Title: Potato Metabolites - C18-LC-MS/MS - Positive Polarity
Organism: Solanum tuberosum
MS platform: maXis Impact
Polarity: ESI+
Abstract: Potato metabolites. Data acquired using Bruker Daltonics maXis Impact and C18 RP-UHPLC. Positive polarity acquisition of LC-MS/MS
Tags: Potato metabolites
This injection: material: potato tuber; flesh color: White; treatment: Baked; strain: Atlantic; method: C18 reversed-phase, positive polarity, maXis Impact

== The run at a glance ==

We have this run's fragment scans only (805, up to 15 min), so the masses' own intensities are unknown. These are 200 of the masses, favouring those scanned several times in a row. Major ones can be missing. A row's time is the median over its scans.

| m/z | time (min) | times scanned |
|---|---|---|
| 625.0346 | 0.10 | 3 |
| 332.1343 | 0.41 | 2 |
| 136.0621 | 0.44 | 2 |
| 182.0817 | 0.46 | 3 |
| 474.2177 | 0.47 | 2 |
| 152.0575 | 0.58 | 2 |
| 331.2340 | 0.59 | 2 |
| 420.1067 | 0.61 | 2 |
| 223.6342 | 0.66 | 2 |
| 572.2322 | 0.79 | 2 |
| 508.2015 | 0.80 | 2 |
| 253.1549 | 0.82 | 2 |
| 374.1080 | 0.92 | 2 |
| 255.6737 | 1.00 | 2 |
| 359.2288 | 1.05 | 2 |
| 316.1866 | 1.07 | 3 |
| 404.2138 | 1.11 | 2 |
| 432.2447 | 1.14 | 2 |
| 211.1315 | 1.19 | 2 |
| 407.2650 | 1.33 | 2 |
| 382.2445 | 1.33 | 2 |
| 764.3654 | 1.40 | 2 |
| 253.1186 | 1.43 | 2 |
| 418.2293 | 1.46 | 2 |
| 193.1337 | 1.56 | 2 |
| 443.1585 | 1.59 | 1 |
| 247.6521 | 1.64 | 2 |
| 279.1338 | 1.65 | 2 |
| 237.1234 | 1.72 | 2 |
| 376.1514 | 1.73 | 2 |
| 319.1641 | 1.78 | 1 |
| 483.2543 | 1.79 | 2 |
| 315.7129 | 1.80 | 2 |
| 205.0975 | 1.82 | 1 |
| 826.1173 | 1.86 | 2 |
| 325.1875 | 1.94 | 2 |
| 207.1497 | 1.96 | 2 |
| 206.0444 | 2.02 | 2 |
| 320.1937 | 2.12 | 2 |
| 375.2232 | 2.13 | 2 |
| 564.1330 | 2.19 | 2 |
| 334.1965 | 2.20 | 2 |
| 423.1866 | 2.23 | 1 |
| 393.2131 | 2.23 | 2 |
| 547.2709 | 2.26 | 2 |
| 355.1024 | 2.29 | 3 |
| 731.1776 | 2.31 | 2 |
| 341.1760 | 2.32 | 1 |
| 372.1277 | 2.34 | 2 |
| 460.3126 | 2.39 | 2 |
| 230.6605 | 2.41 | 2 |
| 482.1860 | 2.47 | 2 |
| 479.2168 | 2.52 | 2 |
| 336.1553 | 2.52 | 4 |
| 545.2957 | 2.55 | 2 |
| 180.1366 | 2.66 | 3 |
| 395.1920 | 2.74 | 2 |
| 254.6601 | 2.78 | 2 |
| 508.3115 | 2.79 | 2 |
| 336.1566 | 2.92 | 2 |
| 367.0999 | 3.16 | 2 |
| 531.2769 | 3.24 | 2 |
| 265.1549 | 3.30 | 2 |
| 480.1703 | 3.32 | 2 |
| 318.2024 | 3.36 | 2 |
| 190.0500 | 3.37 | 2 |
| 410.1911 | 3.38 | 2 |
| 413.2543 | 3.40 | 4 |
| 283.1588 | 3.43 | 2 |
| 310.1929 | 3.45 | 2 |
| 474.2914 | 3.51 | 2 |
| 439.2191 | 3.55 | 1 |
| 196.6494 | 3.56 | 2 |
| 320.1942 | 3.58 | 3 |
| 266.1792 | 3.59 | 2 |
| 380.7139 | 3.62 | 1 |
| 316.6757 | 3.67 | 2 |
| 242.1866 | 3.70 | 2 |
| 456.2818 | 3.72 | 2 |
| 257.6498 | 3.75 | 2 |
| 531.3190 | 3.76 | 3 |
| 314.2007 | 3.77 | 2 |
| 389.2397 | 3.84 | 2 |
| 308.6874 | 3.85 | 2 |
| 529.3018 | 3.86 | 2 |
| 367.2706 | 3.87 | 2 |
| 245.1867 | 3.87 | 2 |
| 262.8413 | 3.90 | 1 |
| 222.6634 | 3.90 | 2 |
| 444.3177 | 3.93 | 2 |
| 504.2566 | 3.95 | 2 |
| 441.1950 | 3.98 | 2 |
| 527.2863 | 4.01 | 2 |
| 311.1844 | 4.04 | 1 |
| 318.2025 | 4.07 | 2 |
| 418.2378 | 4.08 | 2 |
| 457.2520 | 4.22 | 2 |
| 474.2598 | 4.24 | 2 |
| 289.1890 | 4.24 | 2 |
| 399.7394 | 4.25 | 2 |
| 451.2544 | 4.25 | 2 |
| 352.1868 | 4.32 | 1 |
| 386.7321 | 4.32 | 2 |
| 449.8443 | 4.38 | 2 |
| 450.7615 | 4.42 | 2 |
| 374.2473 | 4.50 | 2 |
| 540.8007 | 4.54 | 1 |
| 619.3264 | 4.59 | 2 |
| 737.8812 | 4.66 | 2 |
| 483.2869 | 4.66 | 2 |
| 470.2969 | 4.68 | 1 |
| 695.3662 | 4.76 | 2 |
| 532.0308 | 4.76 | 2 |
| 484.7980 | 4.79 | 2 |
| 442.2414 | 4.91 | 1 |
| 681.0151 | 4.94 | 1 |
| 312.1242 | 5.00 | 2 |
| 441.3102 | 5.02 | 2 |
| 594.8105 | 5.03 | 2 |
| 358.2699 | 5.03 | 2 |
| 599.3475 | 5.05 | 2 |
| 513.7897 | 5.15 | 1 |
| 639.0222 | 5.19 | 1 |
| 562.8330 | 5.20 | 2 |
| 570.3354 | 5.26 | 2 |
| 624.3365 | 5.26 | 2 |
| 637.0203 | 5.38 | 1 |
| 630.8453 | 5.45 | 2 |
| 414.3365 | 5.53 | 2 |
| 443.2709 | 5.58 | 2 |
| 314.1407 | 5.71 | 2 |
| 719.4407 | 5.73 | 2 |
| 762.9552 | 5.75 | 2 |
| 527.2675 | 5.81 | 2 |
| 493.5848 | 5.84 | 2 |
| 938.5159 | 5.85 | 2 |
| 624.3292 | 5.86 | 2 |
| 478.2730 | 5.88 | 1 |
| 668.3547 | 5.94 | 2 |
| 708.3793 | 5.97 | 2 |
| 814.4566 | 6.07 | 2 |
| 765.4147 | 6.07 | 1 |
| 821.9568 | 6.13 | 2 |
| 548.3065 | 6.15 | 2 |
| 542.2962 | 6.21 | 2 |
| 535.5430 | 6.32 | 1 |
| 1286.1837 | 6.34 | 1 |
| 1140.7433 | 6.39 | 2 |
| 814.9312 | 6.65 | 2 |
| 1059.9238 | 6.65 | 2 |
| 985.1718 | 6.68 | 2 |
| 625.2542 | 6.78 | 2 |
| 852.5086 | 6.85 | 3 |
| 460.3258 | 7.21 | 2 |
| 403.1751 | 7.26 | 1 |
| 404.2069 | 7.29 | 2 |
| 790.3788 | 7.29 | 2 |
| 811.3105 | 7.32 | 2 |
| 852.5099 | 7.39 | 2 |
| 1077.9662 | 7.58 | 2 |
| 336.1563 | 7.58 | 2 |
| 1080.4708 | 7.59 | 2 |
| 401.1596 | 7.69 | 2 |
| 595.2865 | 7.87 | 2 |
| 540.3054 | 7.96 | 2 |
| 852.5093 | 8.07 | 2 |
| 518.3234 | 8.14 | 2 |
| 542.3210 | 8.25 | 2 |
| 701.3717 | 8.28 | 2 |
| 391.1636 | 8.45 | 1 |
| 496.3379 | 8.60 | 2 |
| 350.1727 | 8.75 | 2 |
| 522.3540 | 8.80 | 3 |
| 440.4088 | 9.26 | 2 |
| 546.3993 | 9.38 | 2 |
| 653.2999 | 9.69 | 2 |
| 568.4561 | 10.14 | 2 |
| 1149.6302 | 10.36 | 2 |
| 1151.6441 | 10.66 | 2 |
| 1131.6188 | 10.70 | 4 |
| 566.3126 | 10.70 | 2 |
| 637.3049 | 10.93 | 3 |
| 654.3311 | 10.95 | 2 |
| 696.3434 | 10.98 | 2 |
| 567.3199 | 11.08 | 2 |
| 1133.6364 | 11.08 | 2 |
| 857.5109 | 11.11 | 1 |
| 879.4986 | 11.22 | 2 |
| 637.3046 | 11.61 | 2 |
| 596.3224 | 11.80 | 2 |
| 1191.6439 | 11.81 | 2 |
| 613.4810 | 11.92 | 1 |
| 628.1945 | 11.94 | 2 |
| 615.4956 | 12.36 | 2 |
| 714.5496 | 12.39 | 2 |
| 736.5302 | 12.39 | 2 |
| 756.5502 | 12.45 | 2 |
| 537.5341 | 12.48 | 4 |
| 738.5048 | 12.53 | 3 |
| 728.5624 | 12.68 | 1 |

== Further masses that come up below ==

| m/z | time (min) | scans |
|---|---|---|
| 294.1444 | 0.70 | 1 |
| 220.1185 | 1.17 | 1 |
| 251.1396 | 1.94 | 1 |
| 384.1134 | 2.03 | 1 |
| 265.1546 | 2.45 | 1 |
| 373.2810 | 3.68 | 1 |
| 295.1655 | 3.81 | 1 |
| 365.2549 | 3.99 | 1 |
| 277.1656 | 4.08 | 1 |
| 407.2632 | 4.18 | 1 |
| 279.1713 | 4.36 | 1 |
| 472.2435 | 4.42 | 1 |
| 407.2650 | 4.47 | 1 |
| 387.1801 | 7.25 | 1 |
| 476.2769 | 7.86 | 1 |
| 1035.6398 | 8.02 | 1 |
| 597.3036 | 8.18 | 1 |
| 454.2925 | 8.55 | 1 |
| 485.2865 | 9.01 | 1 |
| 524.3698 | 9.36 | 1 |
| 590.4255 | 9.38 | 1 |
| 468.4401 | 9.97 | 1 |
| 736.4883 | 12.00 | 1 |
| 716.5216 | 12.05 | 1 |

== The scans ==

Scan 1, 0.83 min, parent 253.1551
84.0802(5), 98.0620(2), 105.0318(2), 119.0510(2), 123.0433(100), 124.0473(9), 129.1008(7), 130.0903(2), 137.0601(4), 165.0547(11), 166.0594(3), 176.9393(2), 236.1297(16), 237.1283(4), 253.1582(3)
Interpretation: [M+H]+ of C13H20N2O3, probably N-(4-aminobutyl)-3-(3,4-dihydroxyphenyl)propanimidic acid, NCCCCNC(=O)CCc1ccc(O)c(O)c1. (p = 0.70). Class: Phenols.
Peaks: m/z 84.0802 C5H10N+ loss of C8H11NO3 | m/z 123.0433 C7H7O2+ (piece *Cc1ccc(O)c(O)c1) | m/z 137.0601 C8H9O2+ (piece *CCc1ccc(O)c(O)c1) | m/z 165.0547 C9H9O3+ (piece *C(=O)CCc1ccc(O)c(O)c1) | m/z 236.1297 C13H18NO3+ loss of NH3
Structure candidates for C13H20N2O3 [M+H]+, most likely first: N-(4-aminobutyl)-3-(3,4-dihydroxyphenyl)propanimidic acid, NCCCCNC(=O)CCc1ccc(O)c(O)c1 0.70 | something else 0.30

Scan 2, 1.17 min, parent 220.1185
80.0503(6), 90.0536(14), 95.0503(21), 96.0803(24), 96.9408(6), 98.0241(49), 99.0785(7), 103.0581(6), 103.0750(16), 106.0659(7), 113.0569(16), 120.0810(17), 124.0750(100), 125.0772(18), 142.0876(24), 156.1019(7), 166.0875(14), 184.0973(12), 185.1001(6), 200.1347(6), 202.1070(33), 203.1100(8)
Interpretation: [M+H]+ of C9H17NO5, probably pantothenic acid, CC(C)(CO)C(O)C(=O)NCCC(=O)O. (p = 0.89). Class: Organooxygen compounds.
Peaks: m/z 80.0503 C5H6N+ | m/z 90.0536 C3H8NO2+ loss of C6H10O3 | m/z 95.0503 C6H7O+ | m/z 96.0803 C6H10N+ loss of C3H8O5 | m/z 98.0241 C4H4NO2+ | m/z 103.0750 C5H11O2+ (piece *C(O)C(C)(C)CO) | m/z 106.0659 C7H8N+ | m/z 124.0750 C7H10NO+ | m/z 142.0876 C7H12NO2+ loss of C2H6O3 | m/z 156.1019 C8H14NO2+ loss of CH2O2 + H2O | m/z 166.0875 C9H12NO2+ loss of 3 H2O | m/z 184.0973 C9H14NO3+ loss of 2 H2O | m/z 202.1070 C9H16NO4+ loss of H2O
Structure candidates for C9H17NO5 [M+H]+, most likely first: pantothenic acid, CC(C)(CO)C(O)C(=O)NCCC(=O)O 0.89 | something else 0.11

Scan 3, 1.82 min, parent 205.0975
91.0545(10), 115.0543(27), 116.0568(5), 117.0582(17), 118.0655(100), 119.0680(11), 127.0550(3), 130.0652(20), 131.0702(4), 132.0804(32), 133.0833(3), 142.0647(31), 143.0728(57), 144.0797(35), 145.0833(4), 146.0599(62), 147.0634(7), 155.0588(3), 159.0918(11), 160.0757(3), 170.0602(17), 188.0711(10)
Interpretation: Level 2: Tryptophan | C11H12N2O2 | [M+H]+ | O=C(O)C(N)Cc1c[nH]c2ccccc12. (Organoheterocyclic compounds > Indoles and derivatives).
Peaks: m/z 91.0545 C7H7+ loss of C4H6N2O2 | m/z 115.0543 C9H7+ loss of C2H6N2O2 | m/z 118.0655 C8H8N+ (piece *c1c[nH]c2ccccc12) | m/z 127.0550 C10H7+ loss of CH6N2O2 | m/z 130.0652 C9H8N+ indolylmethyl (quinolinium) | m/z 132.0804 C9H10N+ (piece *Cc1c[nH]c2ccccc12) | m/z 142.0647 C10H8N+ loss of CH5NO2 | m/z 144.0797 C10H10N+ loss of CH3NO2 | m/z 146.0599 C9H8NO+ loss of C2H5NO | m/z 159.0918 C10H11N2+ tryptophan immonium | m/z 170.0602 C11H8NO+ loss of H2O + NH3 | m/z 188.0711 C11H10NO2+ loss of NH3

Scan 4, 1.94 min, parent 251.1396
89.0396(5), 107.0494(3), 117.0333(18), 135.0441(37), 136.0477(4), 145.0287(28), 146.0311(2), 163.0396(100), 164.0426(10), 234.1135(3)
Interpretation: [M+H]+ of C13H18N2O3: Caffeoyl putrescin, NCCCCNC(=O)C=Cc1ccc(O)c(O)c1, or an isomer much like it. (p = 0.95). Class: Cinnamic acids and derivatives.
Peaks: m/z 89.0396 C7H5+ loss of C6H14N2O3 | m/z 117.0333 C8H5O+ loss of C5H14N2O2 | m/z 135.0441 C8H7O2+ loss of C5H12N2O | m/z 163.0396 C9H7O3+ loss of C4H12N2
Structure candidates for C13H18N2O3 [M+H]+, most likely first: Caffeoyl putrescin, NCCCCNC(=O)C=Cc1ccc(O)c(O)c1 0.44 | something else 0.56

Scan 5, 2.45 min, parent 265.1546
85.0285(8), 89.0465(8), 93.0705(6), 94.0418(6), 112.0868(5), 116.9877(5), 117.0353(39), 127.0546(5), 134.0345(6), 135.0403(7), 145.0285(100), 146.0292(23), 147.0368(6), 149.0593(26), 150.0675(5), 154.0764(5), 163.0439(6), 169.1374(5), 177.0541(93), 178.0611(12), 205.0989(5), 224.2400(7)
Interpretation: [M+H]+ of C14H20N2O3: Feruloylputrescine, COc1cc(C=CC(=O)NCCCCN)ccc1O, or an isomer much like it. (p = 0.93). Class: Cinnamic acids and derivatives.
Peaks: m/z 85.0285 C4H5O2+ loss of C10H16N2O | m/z 93.0705 C7H9+ loss of C7H12N2O3 | m/z 127.0546 C10H7+ | m/z 145.0285 C9H5O2+ | m/z 149.0593 C9H9O2+ loss of C5H12N2O | m/z 177.0541 C10H9O3+ loss of C4H12N2 | m/z 205.0989 C11H13N2O2+ loss of C3H8O
Structure candidates for C14H20N2O3 [M+H]+, most likely first: Feruloylputrescine, COc1cc(C=CC(=O)NCCCCN)ccc1O 0.46 | something else 0.54

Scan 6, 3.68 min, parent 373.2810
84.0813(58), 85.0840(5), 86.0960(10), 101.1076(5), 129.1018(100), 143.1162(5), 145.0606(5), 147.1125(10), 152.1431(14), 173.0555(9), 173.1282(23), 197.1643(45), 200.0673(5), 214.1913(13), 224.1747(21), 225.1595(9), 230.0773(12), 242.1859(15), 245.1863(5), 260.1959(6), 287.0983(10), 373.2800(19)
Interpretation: [M+H]+ of C18H36N4O4; a weak lead is Leu-Lys-Leu, CC(C)CC(N)C(=O)NC(CCCCN)C(=O)NC(CC(C)C)C(=O)O or something close to it. (p = 0.52).
Peaks: m/z 84.0813 C5H10N+ | m/z 86.0960 C5H12N+ | m/z 101.1076 C5H13N2+ | m/z 145.0606 C5H9N2O3+ | m/z 147.1125 C6H15N2O2+ | m/z 152.1431 C10H18N+ | m/z 173.0555 C6H9N2O4+ | m/z 173.1282 C8H17N2O2+ | m/z 197.1643 C11H21N2O+ loss of C7H16N2O3 | m/z 200.0673 C7H10N3O4+ | m/z 214.1913 C11H24N3O+ loss of C7H13NO3 | m/z 224.1747 C12H22N3O+ loss of C6H15NO3 | m/z 225.1595 C12H21N2O2+ loss of C6H16N2O2 | m/z 242.1859 C12H24N3O2+ loss of C6H13NO2 | m/z 245.1863 C12H25N2O3+ loss of C6H12N2O | m/z 260.1959 C12H26N3O3+ loss of C6H11NO | m/z 373.2800 precursor

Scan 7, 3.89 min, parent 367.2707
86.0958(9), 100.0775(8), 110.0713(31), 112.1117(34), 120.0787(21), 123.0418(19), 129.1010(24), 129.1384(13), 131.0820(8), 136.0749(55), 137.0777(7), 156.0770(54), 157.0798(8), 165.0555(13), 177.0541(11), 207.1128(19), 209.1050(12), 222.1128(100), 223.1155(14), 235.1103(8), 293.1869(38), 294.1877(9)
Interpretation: Tentatively NCCCNCCCCNCCCNC(=O)CCc1ccc(O)c(O)c1 (C19H34N4O3, [M+H]+). (p = 0.69). Class: Phenols. A better scan would help confirm this.
Peaks: m/z 86.0958 C5H12N+ | m/z 110.0713 C5H8N3+ | m/z 112.1117 C7H14N+ | m/z 129.1384 C7H17N2+ | m/z 131.0820 C5H11N2O2+ | m/z 136.0749 C8H10NO+ | m/z 156.0770 C6H10N3O2+ | m/z 165.0555 C9H9O3+ | m/z 177.0541 C10H9O3+ | m/z 207.1128 C11H15N2O2+ loss of C8H20N2O | m/z 222.1128 C12H16NO3+ loss of C7H19N3 | m/z 293.1869 C16H25N2O3+ loss of C3H10N2
Structure candidates for C19H34N4O3 [M+H]+, most likely first: NCCCNCCCCNCCCNC(=O)CCc1ccc(O)c(O)c1 0.69 | NCCCNCCCCN(CCCN)C(=O)CCc1ccc(O)c(O)c1 0.04 | something else 0.27

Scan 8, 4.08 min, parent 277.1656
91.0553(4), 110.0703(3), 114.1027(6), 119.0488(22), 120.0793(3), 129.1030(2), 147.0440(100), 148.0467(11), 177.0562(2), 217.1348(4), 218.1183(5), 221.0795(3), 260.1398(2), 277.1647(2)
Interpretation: [M+H]+, C14H20N4O2, NC(N)=NCCCCNC(=O)C=Cc1ccc(O)cc1, Coumaroyl agmatine [level 2]. (Phenylpropanoids and polyketides > Cinnamic acids and derivatives).
Peaks: m/z 91.0553 C7H7+ benzyl/tropylium | m/z 114.1027 C5H12N3+ (piece *CCCCN=C(N)N) | m/z 119.0488 C8H7O+ (piece *C=Cc1ccc(O)cc1) | m/z 147.0440 C9H7O2+ coumaroyl acylium | m/z 217.1348 C13H17N2O+ loss of CH4N2O | m/z 218.1183 C13H16NO2+ (piece *CCCCNC(=O)C=Cc1ccc(O)cc1) | m/z 260.1398 C14H18N3O2+ loss of NH3 | m/z 277.1647 precursor

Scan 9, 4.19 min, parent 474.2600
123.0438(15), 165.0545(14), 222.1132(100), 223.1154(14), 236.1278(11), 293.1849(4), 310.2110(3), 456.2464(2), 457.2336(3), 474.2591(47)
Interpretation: [M+H]+ of C25H35N3O6, probably Di-dihydrocaffeoyl spermidine, O=C(CCc1ccc(O)c(O)c1)NCCCCNCCCNC(=O)CCc1ccc(O)c(O)c1. (p = 0.81). Class: Phenols.
Peaks: m/z 123.0438 C7H7O2+ (piece *Cc1ccc(O)c(O)c1) | m/z 165.0545 C9H9O3+ (piece *C(=O)CCc1ccc(O)c(O)c1) | m/z 222.1132 C12H16NO3+ (piece *CCCNC(=O)CCc1ccc(O)c(O)c1) | m/z 236.1278 C13H18NO3+ (piece *CCCCNC(=O)CCc1ccc(O)c(O)c1) | m/z 474.2591 precursor
Structure candidates for C25H35N3O6 [M+H]+, most likely first: Di-dihydrocaffeoyl spermidine, O=C(CCc1ccc(O)c(O)c1)NCCCCNCCCNC(=O)CCc1ccc(O)c(O)c1 0.81 | NCCCCN(CCCNC(=O)CCc1ccc(O)c(O)c1)C(=O)CCc1ccc(O)c(O)c1 0.06 | NCCCNCCCCN(C(=O)CCc1ccc(O)c(O)c1)C(=O)CCc1ccc(O)c(O)c1 0.03 | NCCCN(CCCCNC(=O)CCc1ccc(O)c(O)c1)C(=O)CCc1ccc(O)c(O)c1 0.03 | something else 0.07

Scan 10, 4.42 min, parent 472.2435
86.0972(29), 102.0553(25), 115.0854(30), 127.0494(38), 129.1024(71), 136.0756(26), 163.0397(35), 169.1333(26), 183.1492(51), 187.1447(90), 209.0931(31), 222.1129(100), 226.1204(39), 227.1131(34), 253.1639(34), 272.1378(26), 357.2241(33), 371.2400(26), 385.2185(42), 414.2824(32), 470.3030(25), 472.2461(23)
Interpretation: Tentatively O=C(C=Cc1ccc(O)c(O)c1)NCCCCNCCCNC(=O)CCc1ccc(O)c(O)c1 (C25H33N3O6, [M+H]+). A better scan would help confirm this. (p = 0.54).
Peaks: m/z 86.0972 C5H12N+ | m/z 102.0553 C4H8NO2+ | m/z 115.0854 C5H11N2O+ | m/z 127.0494 C5H7N2O2+ | m/z 136.0756 C8H10NO+ | m/z 163.0397 C9H7O3+ | m/z 169.1333 C9H17N2O+ | m/z 183.1492 C10H19N2O+ | m/z 187.1447 C9H19N2O2+ | m/z 209.0931 C10H13N2O3+ | m/z 222.1129 C12H16NO3+ | m/z 253.1639 C11H25O6+ | m/z 272.1378 C15H18N3O2+ | m/z 472.2461 precursor
Structure candidates for C25H33N3O6 [M+H]+, most likely first: O=C(C=Cc1ccc(O)c(O)c1)NCCCCNCCCNC(=O)CCc1ccc(O)c(O)c1 0.54 | something else 0.46

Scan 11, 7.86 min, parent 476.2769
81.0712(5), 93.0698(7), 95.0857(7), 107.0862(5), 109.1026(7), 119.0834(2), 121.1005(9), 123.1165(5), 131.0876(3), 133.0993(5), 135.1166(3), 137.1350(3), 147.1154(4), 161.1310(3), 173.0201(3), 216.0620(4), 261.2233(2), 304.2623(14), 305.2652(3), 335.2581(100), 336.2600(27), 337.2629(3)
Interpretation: [M+H]+ of LPE 18:3, C23H42NO7P (rule-based lipid annotation).
Peaks: m/z 81.0712 C6H9+ | m/z 93.0698 C7H9+ | m/z 95.0857 C7H11+ | m/z 107.0862 C8H11+ | m/z 109.1026 C8H13+ | m/z 121.1005 C9H13+ | m/z 123.1165 C9H15+ | m/z 304.2623 C20H34NO+ loss of C3H9O6P | m/z 335.2581 C21H35O3+ loss of C2H8NO4P

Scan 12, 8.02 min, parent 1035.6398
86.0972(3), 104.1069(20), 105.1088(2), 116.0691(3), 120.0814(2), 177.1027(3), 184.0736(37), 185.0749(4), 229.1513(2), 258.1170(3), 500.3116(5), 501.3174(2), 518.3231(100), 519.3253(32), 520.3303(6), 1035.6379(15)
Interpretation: A weak lead: LPC 18:3, C26H48NO7P, [2M+H]+. Another ion of the same compound would help confirm this. (p = 0.54).
Peaks: m/z 104.1069 C5H14NO+ | m/z 184.0736 C5H15NO4P+ | m/z 1035.6379 precursor

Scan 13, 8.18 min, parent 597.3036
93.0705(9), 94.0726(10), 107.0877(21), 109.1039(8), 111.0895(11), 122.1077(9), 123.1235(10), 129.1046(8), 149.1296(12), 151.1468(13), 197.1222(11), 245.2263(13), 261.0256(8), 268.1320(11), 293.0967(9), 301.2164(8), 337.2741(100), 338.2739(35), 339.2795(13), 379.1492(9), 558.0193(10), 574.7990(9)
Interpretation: A weak lead: LPI 18:2, C27H49O12P, [M+H]+. (p = 0.58).
Peaks: m/z 93.0705 C7H9+ | m/z 151.1468 C11H19+ | m/z 245.2263 C18H29+ | m/z 261.0256 C9H9O9+ | m/z 293.0967 C22H13O+ | m/z 301.2164 C20H29O2+ | m/z 337.2741 C21H37O3+ | m/z 379.1492 C16H28O8P+

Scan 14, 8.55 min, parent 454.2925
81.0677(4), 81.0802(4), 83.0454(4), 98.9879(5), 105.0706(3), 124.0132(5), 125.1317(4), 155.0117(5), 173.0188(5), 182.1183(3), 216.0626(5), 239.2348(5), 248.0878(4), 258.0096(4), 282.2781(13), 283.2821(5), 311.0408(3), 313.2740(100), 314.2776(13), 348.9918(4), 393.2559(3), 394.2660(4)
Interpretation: LPE 16:0, C21H44NO7P, [M+H]+; lysophosphatidylethanolamine by its class-specific fragments.
Peaks: m/z 216.0626 C5H15NO6P+ | m/z 282.2781 C18H36NO+ loss of C3H9O6P | m/z 313.2740 C19H37O3+ loss of C2H8NO4P

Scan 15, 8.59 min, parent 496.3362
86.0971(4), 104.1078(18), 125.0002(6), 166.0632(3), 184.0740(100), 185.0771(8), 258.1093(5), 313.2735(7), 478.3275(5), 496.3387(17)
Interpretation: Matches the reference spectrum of LPC 16:0: C24H50NO7P, ion [M+H]+. Branching and the place of the chain on the backbone are not determined. Compound class: lysophosphatidylcholine.
Peaks: m/z 86.0971 C5H12N+ | m/z 104.1078 C5H14NO+ | m/z 125.0002 C2H6O4P+ | m/z 166.0632 C5H13NO3P+ | m/z 184.0740 C5H15NO4P+ | m/z 258.1093 C8H21NO6P+ | m/z 313.2735 C19H37O3+ loss of C5H14NO4P | m/z 478.3275 C24H49NO6P+ loss of H2O | m/z 496.3387 precursor

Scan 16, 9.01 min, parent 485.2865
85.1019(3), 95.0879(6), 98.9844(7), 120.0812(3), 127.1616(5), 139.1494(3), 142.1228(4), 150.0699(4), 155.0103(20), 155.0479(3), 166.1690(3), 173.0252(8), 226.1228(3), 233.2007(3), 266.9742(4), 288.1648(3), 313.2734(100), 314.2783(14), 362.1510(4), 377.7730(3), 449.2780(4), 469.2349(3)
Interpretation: A weak lead: LPG 16:0, C22H45O9P, [M+H]+. A better scan would help confirm this. (p = 0.69).
Peaks: m/z 98.9844 H4O4P+ | m/z 155.0103 C3H8O5P+ | m/z 313.2734 C19H37O3+ loss of C3H9O6P

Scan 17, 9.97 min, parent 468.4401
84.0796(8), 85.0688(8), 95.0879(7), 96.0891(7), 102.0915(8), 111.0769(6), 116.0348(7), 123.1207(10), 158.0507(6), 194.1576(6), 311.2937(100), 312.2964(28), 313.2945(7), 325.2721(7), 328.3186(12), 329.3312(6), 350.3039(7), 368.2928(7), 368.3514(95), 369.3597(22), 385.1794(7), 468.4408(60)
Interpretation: [M+H]+ of C29H57NO3; a weak lead is CCCCCCCCCCCCCCCCCC(=O)OCCN1C(C)(C)CC(O)CC1(C)C or something close to it. (p = 0.56). Class: Fatty Acyls.
Peaks: m/z 84.0796 C5H10N+ | m/z 102.0915 C5H12NO+ | m/z 116.0348 C4H6NO3+ | m/z 311.2937 C20H39O2+ loss of C9H19NO | m/z 325.2721 C20H37O3+ loss of C9H21N | m/z 328.3186 C20H42NO2+ loss of C9H16O | m/z 368.3514 C23H46NO2+ loss of C6H12O | m/z 468.4408 precursor

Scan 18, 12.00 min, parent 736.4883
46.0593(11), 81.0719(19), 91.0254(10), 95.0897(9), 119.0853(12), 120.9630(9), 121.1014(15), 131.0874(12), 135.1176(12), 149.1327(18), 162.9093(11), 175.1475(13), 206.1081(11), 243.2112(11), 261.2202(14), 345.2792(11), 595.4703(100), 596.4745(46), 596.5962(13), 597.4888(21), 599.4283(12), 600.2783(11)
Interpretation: Fragments are those of a phosphatidylethanolamine. Mass fits PE 36:6, C41H70NO8P, as [M+H]+.
Peaks: m/z 119.0853 C9H11+ | m/z 121.1014 C9H13+ | m/z 135.1176 C10H15+ | m/z 149.1327 C11H17+ | m/z 175.1475 C13H19+ | m/z 243.2112 C18H27+ | m/z 261.2202 C18H29O+ | m/z 345.2792 C23H37O2+ | m/z 597.4888 C39H65O4+ loss of C2H6NO4P

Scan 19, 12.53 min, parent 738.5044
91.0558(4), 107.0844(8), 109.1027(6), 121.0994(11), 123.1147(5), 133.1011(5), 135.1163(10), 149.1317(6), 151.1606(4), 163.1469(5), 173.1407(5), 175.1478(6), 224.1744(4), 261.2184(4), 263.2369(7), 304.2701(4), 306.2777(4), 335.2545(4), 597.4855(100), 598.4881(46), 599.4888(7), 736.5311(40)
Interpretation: PE 36:5, C41H72NO8P, [M+H]+; phosphatidylethanolamine by its class-specific fragments.
Peaks: m/z 107.0844 C8H11+ | m/z 133.1011 C10H13+ | m/z 135.1163 C10H15+ | m/z 149.1317 C11H17+ | m/z 163.1469 C12H19+ | m/z 175.1478 C13H19+ | m/z 263.2369 C18H31O+ | m/z 306.2777 C20H36NO+

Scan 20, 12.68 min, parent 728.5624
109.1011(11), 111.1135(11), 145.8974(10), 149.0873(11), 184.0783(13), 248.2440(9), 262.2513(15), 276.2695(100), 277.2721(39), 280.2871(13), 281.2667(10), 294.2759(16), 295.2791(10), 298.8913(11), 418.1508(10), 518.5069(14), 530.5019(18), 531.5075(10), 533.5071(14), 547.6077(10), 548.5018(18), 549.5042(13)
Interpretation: A weak lead: HexCer 35:2;O3, C41H77NO9, [M+H]+. (p = 0.58).
Peaks: m/z 109.1011 C8H13+ | m/z 262.2513 C18H32N+ | m/z 276.2695 C19H34N+ | m/z 533.5071 C39H65+ | m/z 548.5018 C35H66NO3+ loss of C6H12O6 | m/z 549.5042 C39H65O+

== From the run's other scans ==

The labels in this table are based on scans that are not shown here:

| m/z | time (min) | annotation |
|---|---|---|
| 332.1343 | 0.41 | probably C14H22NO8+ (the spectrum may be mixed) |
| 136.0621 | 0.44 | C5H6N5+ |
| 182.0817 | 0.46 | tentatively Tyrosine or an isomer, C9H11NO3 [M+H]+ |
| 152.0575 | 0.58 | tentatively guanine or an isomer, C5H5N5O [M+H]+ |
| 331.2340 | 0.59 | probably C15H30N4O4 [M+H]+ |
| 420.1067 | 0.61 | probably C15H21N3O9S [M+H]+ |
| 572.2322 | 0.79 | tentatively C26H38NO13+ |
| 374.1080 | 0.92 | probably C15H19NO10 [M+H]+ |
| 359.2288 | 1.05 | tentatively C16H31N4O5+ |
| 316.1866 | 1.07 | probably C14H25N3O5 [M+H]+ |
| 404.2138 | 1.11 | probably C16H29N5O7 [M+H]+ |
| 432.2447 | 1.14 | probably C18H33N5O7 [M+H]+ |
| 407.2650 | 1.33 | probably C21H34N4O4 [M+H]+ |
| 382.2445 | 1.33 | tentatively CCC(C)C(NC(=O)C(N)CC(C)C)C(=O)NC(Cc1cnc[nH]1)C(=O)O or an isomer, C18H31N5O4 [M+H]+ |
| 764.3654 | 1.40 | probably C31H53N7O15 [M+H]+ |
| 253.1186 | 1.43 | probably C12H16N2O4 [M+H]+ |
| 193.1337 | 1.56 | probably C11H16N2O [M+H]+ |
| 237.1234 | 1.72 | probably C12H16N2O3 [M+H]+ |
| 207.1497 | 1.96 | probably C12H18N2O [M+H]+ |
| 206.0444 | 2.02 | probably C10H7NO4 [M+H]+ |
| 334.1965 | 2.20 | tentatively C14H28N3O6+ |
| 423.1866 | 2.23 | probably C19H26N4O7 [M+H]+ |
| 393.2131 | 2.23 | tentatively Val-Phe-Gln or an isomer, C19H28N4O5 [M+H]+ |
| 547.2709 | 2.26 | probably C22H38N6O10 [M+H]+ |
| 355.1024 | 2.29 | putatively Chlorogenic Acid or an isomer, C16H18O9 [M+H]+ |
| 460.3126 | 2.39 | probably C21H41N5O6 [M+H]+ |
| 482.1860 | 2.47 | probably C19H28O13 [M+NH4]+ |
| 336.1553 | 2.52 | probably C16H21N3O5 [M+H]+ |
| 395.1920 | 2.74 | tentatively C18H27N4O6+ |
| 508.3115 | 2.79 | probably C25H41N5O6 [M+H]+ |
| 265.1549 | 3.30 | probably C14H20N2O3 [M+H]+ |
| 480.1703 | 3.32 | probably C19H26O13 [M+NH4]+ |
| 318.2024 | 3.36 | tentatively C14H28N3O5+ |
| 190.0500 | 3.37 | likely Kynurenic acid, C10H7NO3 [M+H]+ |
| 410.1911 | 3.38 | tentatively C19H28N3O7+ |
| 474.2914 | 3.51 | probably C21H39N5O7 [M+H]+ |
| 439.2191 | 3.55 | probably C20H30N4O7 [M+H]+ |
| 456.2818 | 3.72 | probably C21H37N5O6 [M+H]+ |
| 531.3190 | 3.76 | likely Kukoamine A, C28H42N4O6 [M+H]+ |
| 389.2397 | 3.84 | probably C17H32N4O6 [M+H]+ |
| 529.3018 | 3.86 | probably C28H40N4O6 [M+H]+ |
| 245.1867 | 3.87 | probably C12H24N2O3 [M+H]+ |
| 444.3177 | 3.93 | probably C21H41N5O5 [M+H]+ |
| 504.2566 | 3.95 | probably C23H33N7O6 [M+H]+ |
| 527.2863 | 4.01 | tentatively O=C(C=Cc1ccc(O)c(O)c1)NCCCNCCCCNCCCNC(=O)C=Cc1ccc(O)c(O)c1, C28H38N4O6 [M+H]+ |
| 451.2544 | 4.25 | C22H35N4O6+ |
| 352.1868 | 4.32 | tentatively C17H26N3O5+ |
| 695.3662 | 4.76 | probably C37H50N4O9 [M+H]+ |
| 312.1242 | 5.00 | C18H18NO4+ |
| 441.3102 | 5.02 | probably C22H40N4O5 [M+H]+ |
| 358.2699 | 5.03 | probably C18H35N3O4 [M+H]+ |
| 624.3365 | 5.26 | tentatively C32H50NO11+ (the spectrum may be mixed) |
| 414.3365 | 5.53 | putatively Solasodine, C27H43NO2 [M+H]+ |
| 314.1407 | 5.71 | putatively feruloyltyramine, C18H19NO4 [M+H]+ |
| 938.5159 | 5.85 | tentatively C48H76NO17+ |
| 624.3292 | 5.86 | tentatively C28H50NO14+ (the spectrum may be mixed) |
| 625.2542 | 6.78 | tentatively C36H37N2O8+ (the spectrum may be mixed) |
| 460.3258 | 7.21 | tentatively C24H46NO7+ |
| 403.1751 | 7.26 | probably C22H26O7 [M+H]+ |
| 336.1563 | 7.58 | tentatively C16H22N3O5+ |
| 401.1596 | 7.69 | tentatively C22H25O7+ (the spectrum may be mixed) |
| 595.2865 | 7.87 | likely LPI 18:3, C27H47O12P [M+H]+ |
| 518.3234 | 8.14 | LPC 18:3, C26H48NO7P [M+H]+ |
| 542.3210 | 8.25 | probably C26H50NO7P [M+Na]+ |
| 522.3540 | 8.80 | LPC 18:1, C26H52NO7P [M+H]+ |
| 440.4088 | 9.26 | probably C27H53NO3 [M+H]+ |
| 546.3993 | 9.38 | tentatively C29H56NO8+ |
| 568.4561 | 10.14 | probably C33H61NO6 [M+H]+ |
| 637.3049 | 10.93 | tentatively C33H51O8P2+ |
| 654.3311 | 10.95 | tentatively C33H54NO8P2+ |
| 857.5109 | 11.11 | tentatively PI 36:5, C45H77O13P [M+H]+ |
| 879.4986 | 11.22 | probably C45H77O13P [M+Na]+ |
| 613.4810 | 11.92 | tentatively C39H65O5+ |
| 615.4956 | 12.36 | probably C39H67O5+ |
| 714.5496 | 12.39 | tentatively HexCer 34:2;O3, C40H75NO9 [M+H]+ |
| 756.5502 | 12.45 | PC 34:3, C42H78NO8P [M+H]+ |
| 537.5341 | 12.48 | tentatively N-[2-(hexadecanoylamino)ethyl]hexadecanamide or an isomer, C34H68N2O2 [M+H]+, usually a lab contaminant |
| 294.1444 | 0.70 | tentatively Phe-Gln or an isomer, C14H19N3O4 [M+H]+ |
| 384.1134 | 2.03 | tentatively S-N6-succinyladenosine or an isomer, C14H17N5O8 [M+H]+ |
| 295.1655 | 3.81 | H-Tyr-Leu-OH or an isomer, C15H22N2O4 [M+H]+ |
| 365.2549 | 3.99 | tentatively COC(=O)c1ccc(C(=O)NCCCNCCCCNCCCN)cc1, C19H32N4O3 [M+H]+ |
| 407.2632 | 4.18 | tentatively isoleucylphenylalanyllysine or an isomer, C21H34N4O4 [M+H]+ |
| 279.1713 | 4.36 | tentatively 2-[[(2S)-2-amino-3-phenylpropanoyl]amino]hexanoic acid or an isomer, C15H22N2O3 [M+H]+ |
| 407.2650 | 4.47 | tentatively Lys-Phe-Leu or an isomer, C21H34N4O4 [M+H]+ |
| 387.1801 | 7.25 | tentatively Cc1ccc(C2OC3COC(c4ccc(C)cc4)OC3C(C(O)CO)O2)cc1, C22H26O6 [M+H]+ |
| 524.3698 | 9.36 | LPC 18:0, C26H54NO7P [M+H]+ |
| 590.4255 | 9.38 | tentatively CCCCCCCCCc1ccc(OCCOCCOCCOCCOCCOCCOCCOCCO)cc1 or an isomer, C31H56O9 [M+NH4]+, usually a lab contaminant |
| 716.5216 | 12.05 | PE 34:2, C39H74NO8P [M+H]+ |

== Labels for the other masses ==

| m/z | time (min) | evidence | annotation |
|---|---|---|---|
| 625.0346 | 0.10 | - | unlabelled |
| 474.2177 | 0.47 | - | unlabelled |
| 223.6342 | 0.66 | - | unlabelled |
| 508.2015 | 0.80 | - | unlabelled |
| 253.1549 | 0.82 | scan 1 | likely N-(4-aminobutyl)-3-(3,4-dihydroxyphenyl)propanimidic acid, C13H20N2O3 [M+H]+ |
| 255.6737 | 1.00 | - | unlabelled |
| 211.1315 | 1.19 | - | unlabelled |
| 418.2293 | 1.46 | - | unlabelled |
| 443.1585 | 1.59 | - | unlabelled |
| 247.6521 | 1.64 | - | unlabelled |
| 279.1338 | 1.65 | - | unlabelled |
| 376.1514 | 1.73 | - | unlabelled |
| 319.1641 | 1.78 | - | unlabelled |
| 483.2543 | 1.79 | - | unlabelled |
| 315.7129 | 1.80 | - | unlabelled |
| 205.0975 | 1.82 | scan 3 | putatively Tryptophan, C11H12N2O2 [M+H]+ |
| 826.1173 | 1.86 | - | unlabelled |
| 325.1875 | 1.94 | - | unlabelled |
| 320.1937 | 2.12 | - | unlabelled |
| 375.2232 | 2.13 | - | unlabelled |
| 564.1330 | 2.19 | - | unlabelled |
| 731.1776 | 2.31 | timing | probably [2M+Na]+ of the molecule that gives 355.1024 (putatively Chlorogenic Acid or an isomer) |
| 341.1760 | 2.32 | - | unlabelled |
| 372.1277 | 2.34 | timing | probably [M+NH4]+ of the molecule that gives 355.1024 (putatively Chlorogenic Acid or an isomer) |
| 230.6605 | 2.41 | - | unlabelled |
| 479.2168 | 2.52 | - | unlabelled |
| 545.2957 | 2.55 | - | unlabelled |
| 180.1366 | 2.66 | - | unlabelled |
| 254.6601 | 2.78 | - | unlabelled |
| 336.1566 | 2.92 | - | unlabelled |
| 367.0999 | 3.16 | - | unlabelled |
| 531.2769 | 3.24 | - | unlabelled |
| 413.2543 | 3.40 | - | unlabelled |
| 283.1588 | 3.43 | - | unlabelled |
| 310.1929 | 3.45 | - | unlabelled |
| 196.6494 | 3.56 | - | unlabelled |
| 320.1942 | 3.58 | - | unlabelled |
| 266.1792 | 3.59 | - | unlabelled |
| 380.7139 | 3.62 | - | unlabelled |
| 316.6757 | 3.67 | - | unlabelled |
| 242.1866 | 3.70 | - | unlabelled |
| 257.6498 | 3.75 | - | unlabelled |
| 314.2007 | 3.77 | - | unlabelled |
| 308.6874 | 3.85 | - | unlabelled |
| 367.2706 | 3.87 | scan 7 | tentatively NCCCNCCCCNCCCNC(=O)CCc1ccc(O)c(O)c1, C19H34N4O3 [M+H]+ |
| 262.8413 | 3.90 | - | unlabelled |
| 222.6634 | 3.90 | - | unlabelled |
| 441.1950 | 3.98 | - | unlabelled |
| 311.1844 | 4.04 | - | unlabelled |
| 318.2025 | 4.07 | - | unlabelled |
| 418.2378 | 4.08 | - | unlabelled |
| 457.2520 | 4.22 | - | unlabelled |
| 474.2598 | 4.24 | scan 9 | likely Di-dihydrocaffeoyl spermidine, C25H35N3O6 [M+H]+ |
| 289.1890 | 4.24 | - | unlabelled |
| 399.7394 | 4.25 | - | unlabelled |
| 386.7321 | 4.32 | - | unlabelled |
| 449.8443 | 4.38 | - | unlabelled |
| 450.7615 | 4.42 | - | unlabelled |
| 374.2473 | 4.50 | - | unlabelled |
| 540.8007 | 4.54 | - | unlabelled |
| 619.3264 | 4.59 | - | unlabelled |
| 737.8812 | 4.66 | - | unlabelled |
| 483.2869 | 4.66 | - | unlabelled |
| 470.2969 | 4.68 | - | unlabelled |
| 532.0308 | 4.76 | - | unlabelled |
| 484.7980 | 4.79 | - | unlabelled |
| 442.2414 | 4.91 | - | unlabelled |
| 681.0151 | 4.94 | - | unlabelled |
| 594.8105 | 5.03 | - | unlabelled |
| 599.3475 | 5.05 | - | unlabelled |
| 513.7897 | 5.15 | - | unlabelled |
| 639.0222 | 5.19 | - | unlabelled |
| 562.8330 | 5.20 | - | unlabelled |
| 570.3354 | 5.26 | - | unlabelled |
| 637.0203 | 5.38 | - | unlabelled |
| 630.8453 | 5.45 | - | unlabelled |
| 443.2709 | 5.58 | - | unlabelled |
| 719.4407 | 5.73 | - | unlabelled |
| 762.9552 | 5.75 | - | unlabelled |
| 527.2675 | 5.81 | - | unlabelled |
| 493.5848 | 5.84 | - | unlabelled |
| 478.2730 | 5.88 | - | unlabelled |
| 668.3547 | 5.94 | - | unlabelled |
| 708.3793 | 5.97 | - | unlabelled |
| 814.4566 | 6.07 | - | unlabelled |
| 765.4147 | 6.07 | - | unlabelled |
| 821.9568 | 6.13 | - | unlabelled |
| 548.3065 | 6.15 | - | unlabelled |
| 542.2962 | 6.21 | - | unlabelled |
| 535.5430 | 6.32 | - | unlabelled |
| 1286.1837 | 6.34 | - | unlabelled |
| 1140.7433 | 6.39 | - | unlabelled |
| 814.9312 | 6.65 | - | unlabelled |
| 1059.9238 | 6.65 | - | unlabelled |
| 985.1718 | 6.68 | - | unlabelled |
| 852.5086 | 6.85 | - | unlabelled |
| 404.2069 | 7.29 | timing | probably [M+NH4]+ of the molecule that gives 387.1801 (C22H26O6) |
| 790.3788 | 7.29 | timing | probably [2M+NH4]+ of the molecule that gives 387.1801 (C22H26O6) |
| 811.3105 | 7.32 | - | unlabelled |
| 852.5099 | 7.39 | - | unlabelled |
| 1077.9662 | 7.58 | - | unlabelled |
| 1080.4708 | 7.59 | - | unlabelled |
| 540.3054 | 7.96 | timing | probably [M+Na]+ of the molecule that gives 1035.6398 (tentatively LPC 18:3) |
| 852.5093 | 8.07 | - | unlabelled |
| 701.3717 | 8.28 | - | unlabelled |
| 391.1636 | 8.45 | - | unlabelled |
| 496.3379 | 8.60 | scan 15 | putatively LPC 16:0, C24H50NO7P [M+H]+ |
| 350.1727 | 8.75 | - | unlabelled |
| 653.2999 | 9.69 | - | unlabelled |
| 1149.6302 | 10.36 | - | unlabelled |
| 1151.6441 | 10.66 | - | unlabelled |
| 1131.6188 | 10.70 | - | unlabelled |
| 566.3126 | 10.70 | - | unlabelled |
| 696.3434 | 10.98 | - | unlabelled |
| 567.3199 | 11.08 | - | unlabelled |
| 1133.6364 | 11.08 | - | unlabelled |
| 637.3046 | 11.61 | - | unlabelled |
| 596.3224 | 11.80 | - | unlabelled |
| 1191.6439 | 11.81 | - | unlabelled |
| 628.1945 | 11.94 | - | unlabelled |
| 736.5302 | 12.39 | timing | probably [M+Na]+ of the molecule that gives 714.5496 (tentatively HexCer 34:2;O3) |
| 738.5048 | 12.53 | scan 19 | PE 36:5, C41H72NO8P [M+H]+ |
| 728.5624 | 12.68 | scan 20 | tentatively HexCer 35:2;O3, C41H77NO9 [M+H]+ |
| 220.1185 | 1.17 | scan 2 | likely pantothenic acid, C9H17NO5 [M+H]+ |
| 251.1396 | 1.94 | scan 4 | Caffeoyl putrescin or an isomer, C13H18N2O3 [M+H]+ |
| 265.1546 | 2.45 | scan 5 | Feruloylputrescine or an isomer, C14H20N2O3 [M+H]+ |
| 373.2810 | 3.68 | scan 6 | tentatively Leu-Lys-Leu or an isomer, C18H36N4O4 [M+H]+ |
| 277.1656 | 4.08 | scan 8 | putatively Coumaroyl agmatine, C14H20N4O2 [M+H]+ |
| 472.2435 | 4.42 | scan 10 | tentatively O=C(C=Cc1ccc(O)c(O)c1)NCCCCNCCCNC(=O)CCc1ccc(O)c(O)c1, C25H33N3O6 [M+H]+ |
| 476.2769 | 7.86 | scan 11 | LPE 18:3, C23H42NO7P [M+H]+ |
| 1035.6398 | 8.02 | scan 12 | tentatively LPC 18:3, C26H48NO7P [2M+H]+ |
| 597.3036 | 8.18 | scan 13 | tentatively LPI 18:2, C27H49O12P [M+H]+ |
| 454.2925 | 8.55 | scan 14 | LPE 16:0, C21H44NO7P [M+H]+ |
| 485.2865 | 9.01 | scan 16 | tentatively LPG 16:0, C22H45O9P [M+H]+ |
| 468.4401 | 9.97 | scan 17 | tentatively CCCCCCCCCCCCCCCCCC(=O)OCCN1C(C)(C)CC(O)CC1(C)C or an isomer, C29H57NO3 [M+H]+, usually a lab contaminant |
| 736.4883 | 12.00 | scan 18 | PE 36:6, C41H70NO8P [M+H]+ |

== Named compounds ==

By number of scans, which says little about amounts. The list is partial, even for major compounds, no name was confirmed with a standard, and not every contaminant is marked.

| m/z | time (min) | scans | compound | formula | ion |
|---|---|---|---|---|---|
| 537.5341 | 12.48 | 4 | tentatively N-[2-(hexadecanoylamino)ethyl]hexadecanamide or an isomer, usually a lab contaminant | C34H68N2O2 | [M+H]+ |
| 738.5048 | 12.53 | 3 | PE 36:5 | C41H72NO8P | [M+H]+ |
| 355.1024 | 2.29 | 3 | putatively Chlorogenic Acid or an isomer | C16H18O9 | [M+H]+ |
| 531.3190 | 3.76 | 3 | likely Kukoamine A | C28H42N4O6 | [M+H]+ |
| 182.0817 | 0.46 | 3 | tentatively Tyrosine or an isomer | C9H11NO3 | [M+H]+ |
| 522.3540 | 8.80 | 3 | LPC 18:1 | C26H52NO7P | [M+H]+ |
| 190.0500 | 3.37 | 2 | likely Kynurenic acid | C10H7NO3 | [M+H]+ |
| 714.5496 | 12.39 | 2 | tentatively HexCer 34:2;O3 | C40H75NO9 | [M+H]+ |
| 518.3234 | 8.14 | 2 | LPC 18:3 | C26H48NO7P | [M+H]+ |
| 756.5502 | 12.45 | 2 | PC 34:3 | C42H78NO8P | [M+H]+ |
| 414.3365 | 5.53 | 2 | putatively Solasodine | C27H43NO2 | [M+H]+ |
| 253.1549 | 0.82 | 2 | likely N-(4-aminobutyl)-3-(3,4-dihydroxyphenyl)propanimidic acid | C13H20N2O3 | [M+H]+ |
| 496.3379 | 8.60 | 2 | putatively LPC 16:0 | C24H50NO7P | [M+H]+ |
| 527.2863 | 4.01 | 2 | tentatively O=C(C=Cc1ccc(O)c(O)c1)NCCCNCCCCNCCCNC(=O)C=Cc1ccc(O)c(O)c1 | C28H38N4O6 | [M+H]+ |
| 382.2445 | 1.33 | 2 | tentatively CCC(C)C(NC(=O)C(N)CC(C)C)C(=O)NC(Cc1cnc[nH]1)C(=O)O or an isomer | C18H31N5O4 | [M+H]+ |
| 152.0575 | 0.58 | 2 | tentatively guanine or an isomer | C5H5N5O | [M+H]+ |
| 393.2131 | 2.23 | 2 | tentatively Val-Phe-Gln or an isomer | C19H28N4O5 | [M+H]+ |
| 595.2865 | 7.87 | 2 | likely LPI 18:3 | C27H47O12P | [M+H]+ |
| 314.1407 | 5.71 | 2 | putatively feruloyltyramine | C18H19NO4 | [M+H]+ |
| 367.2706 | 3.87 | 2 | tentatively NCCCNCCCCNCCCNC(=O)CCc1ccc(O)c(O)c1 | C19H34N4O3 | [M+H]+ |
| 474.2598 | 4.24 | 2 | likely Di-dihydrocaffeoyl spermidine | C25H35N3O6 | [M+H]+ |
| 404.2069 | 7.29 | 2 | tentatively Cc1ccc(C2OC3COC(c4ccc(C)cc4)OC3C(C(O)CO)O2)cc1 | C22H26O6 | probably [M+NH4]+ |
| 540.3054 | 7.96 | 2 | tentatively LPC 18:3 | C26H48NO7P | probably [M+Na]+ |
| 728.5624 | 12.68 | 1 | tentatively HexCer 35:2;O3 | C41H77NO9 | [M+H]+ |
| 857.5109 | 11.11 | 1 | tentatively PI 36:5 | C45H77O13P | [M+H]+ |
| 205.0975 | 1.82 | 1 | putatively Tryptophan | C11H12N2O2 | [M+H]+ |
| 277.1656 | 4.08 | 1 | putatively Coumaroyl agmatine | C14H20N4O2 | [M+H]+ |
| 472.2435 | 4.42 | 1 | tentatively O=C(C=Cc1ccc(O)c(O)c1)NCCCCNCCCNC(=O)CCc1ccc(O)c(O)c1 | C25H33N3O6 | [M+H]+ |
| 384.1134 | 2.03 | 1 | tentatively S-N6-succinyladenosine or an isomer | C14H17N5O8 | [M+H]+ |
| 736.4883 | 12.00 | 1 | PE 36:6 | C41H70NO8P | [M+H]+ |
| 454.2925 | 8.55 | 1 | LPE 16:0 | C21H44NO7P | [M+H]+ |
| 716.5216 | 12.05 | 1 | PE 34:2 | C39H74NO8P | [M+H]+ |
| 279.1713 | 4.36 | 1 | tentatively 2-[[(2S)-2-amino-3-phenylpropanoyl]amino]hexanoic acid or an isomer | C15H22N2O3 | [M+H]+ |
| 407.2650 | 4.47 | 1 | tentatively Lys-Phe-Leu or an isomer | C21H34N4O4 | [M+H]+ |
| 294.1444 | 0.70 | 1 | tentatively Phe-Gln or an isomer | C14H19N3O4 | [M+H]+ |
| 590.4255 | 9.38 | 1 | tentatively CCCCCCCCCc1ccc(OCCOCCOCCOCCOCCOCCOCCOCCO)cc1 or an isomer, usually a lab contaminant | C31H56O9 | [M+NH4]+ |
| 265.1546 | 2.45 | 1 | Feruloylputrescine or an isomer | C14H20N2O3 | [M+H]+ |
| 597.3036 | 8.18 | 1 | tentatively LPI 18:2 | C27H49O12P | [M+H]+ |
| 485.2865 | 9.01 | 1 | tentatively LPG 16:0 | C22H45O9P | [M+H]+ |
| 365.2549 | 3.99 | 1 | tentatively COC(=O)c1ccc(C(=O)NCCCNCCCCNCCCN)cc1 | C19H32N4O3 | [M+H]+ |
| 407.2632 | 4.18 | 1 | tentatively isoleucylphenylalanyllysine or an isomer | C21H34N4O4 | [M+H]+ |
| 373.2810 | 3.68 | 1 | tentatively Leu-Lys-Leu or an isomer | C18H36N4O4 | [M+H]+ |
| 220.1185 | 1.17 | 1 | likely pantothenic acid | C9H17NO5 | [M+H]+ |
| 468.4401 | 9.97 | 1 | tentatively CCCCCCCCCCCCCCCCCC(=O)OCCN1C(C)(C)CC(O)CC1(C)C or an isomer, usually a lab contaminant | C29H57NO3 | [M+H]+ |
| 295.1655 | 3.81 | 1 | H-Tyr-Leu-OH or an isomer | C15H22N2O4 | [M+H]+ |
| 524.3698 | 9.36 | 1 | LPC 18:0 | C26H54NO7P | [M+H]+ |
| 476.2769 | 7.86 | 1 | LPE 18:3 | C23H42NO7P | [M+H]+ |
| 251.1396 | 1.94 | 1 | Caffeoyl putrescin or an isomer | C13H18N2O3 | [M+H]+ |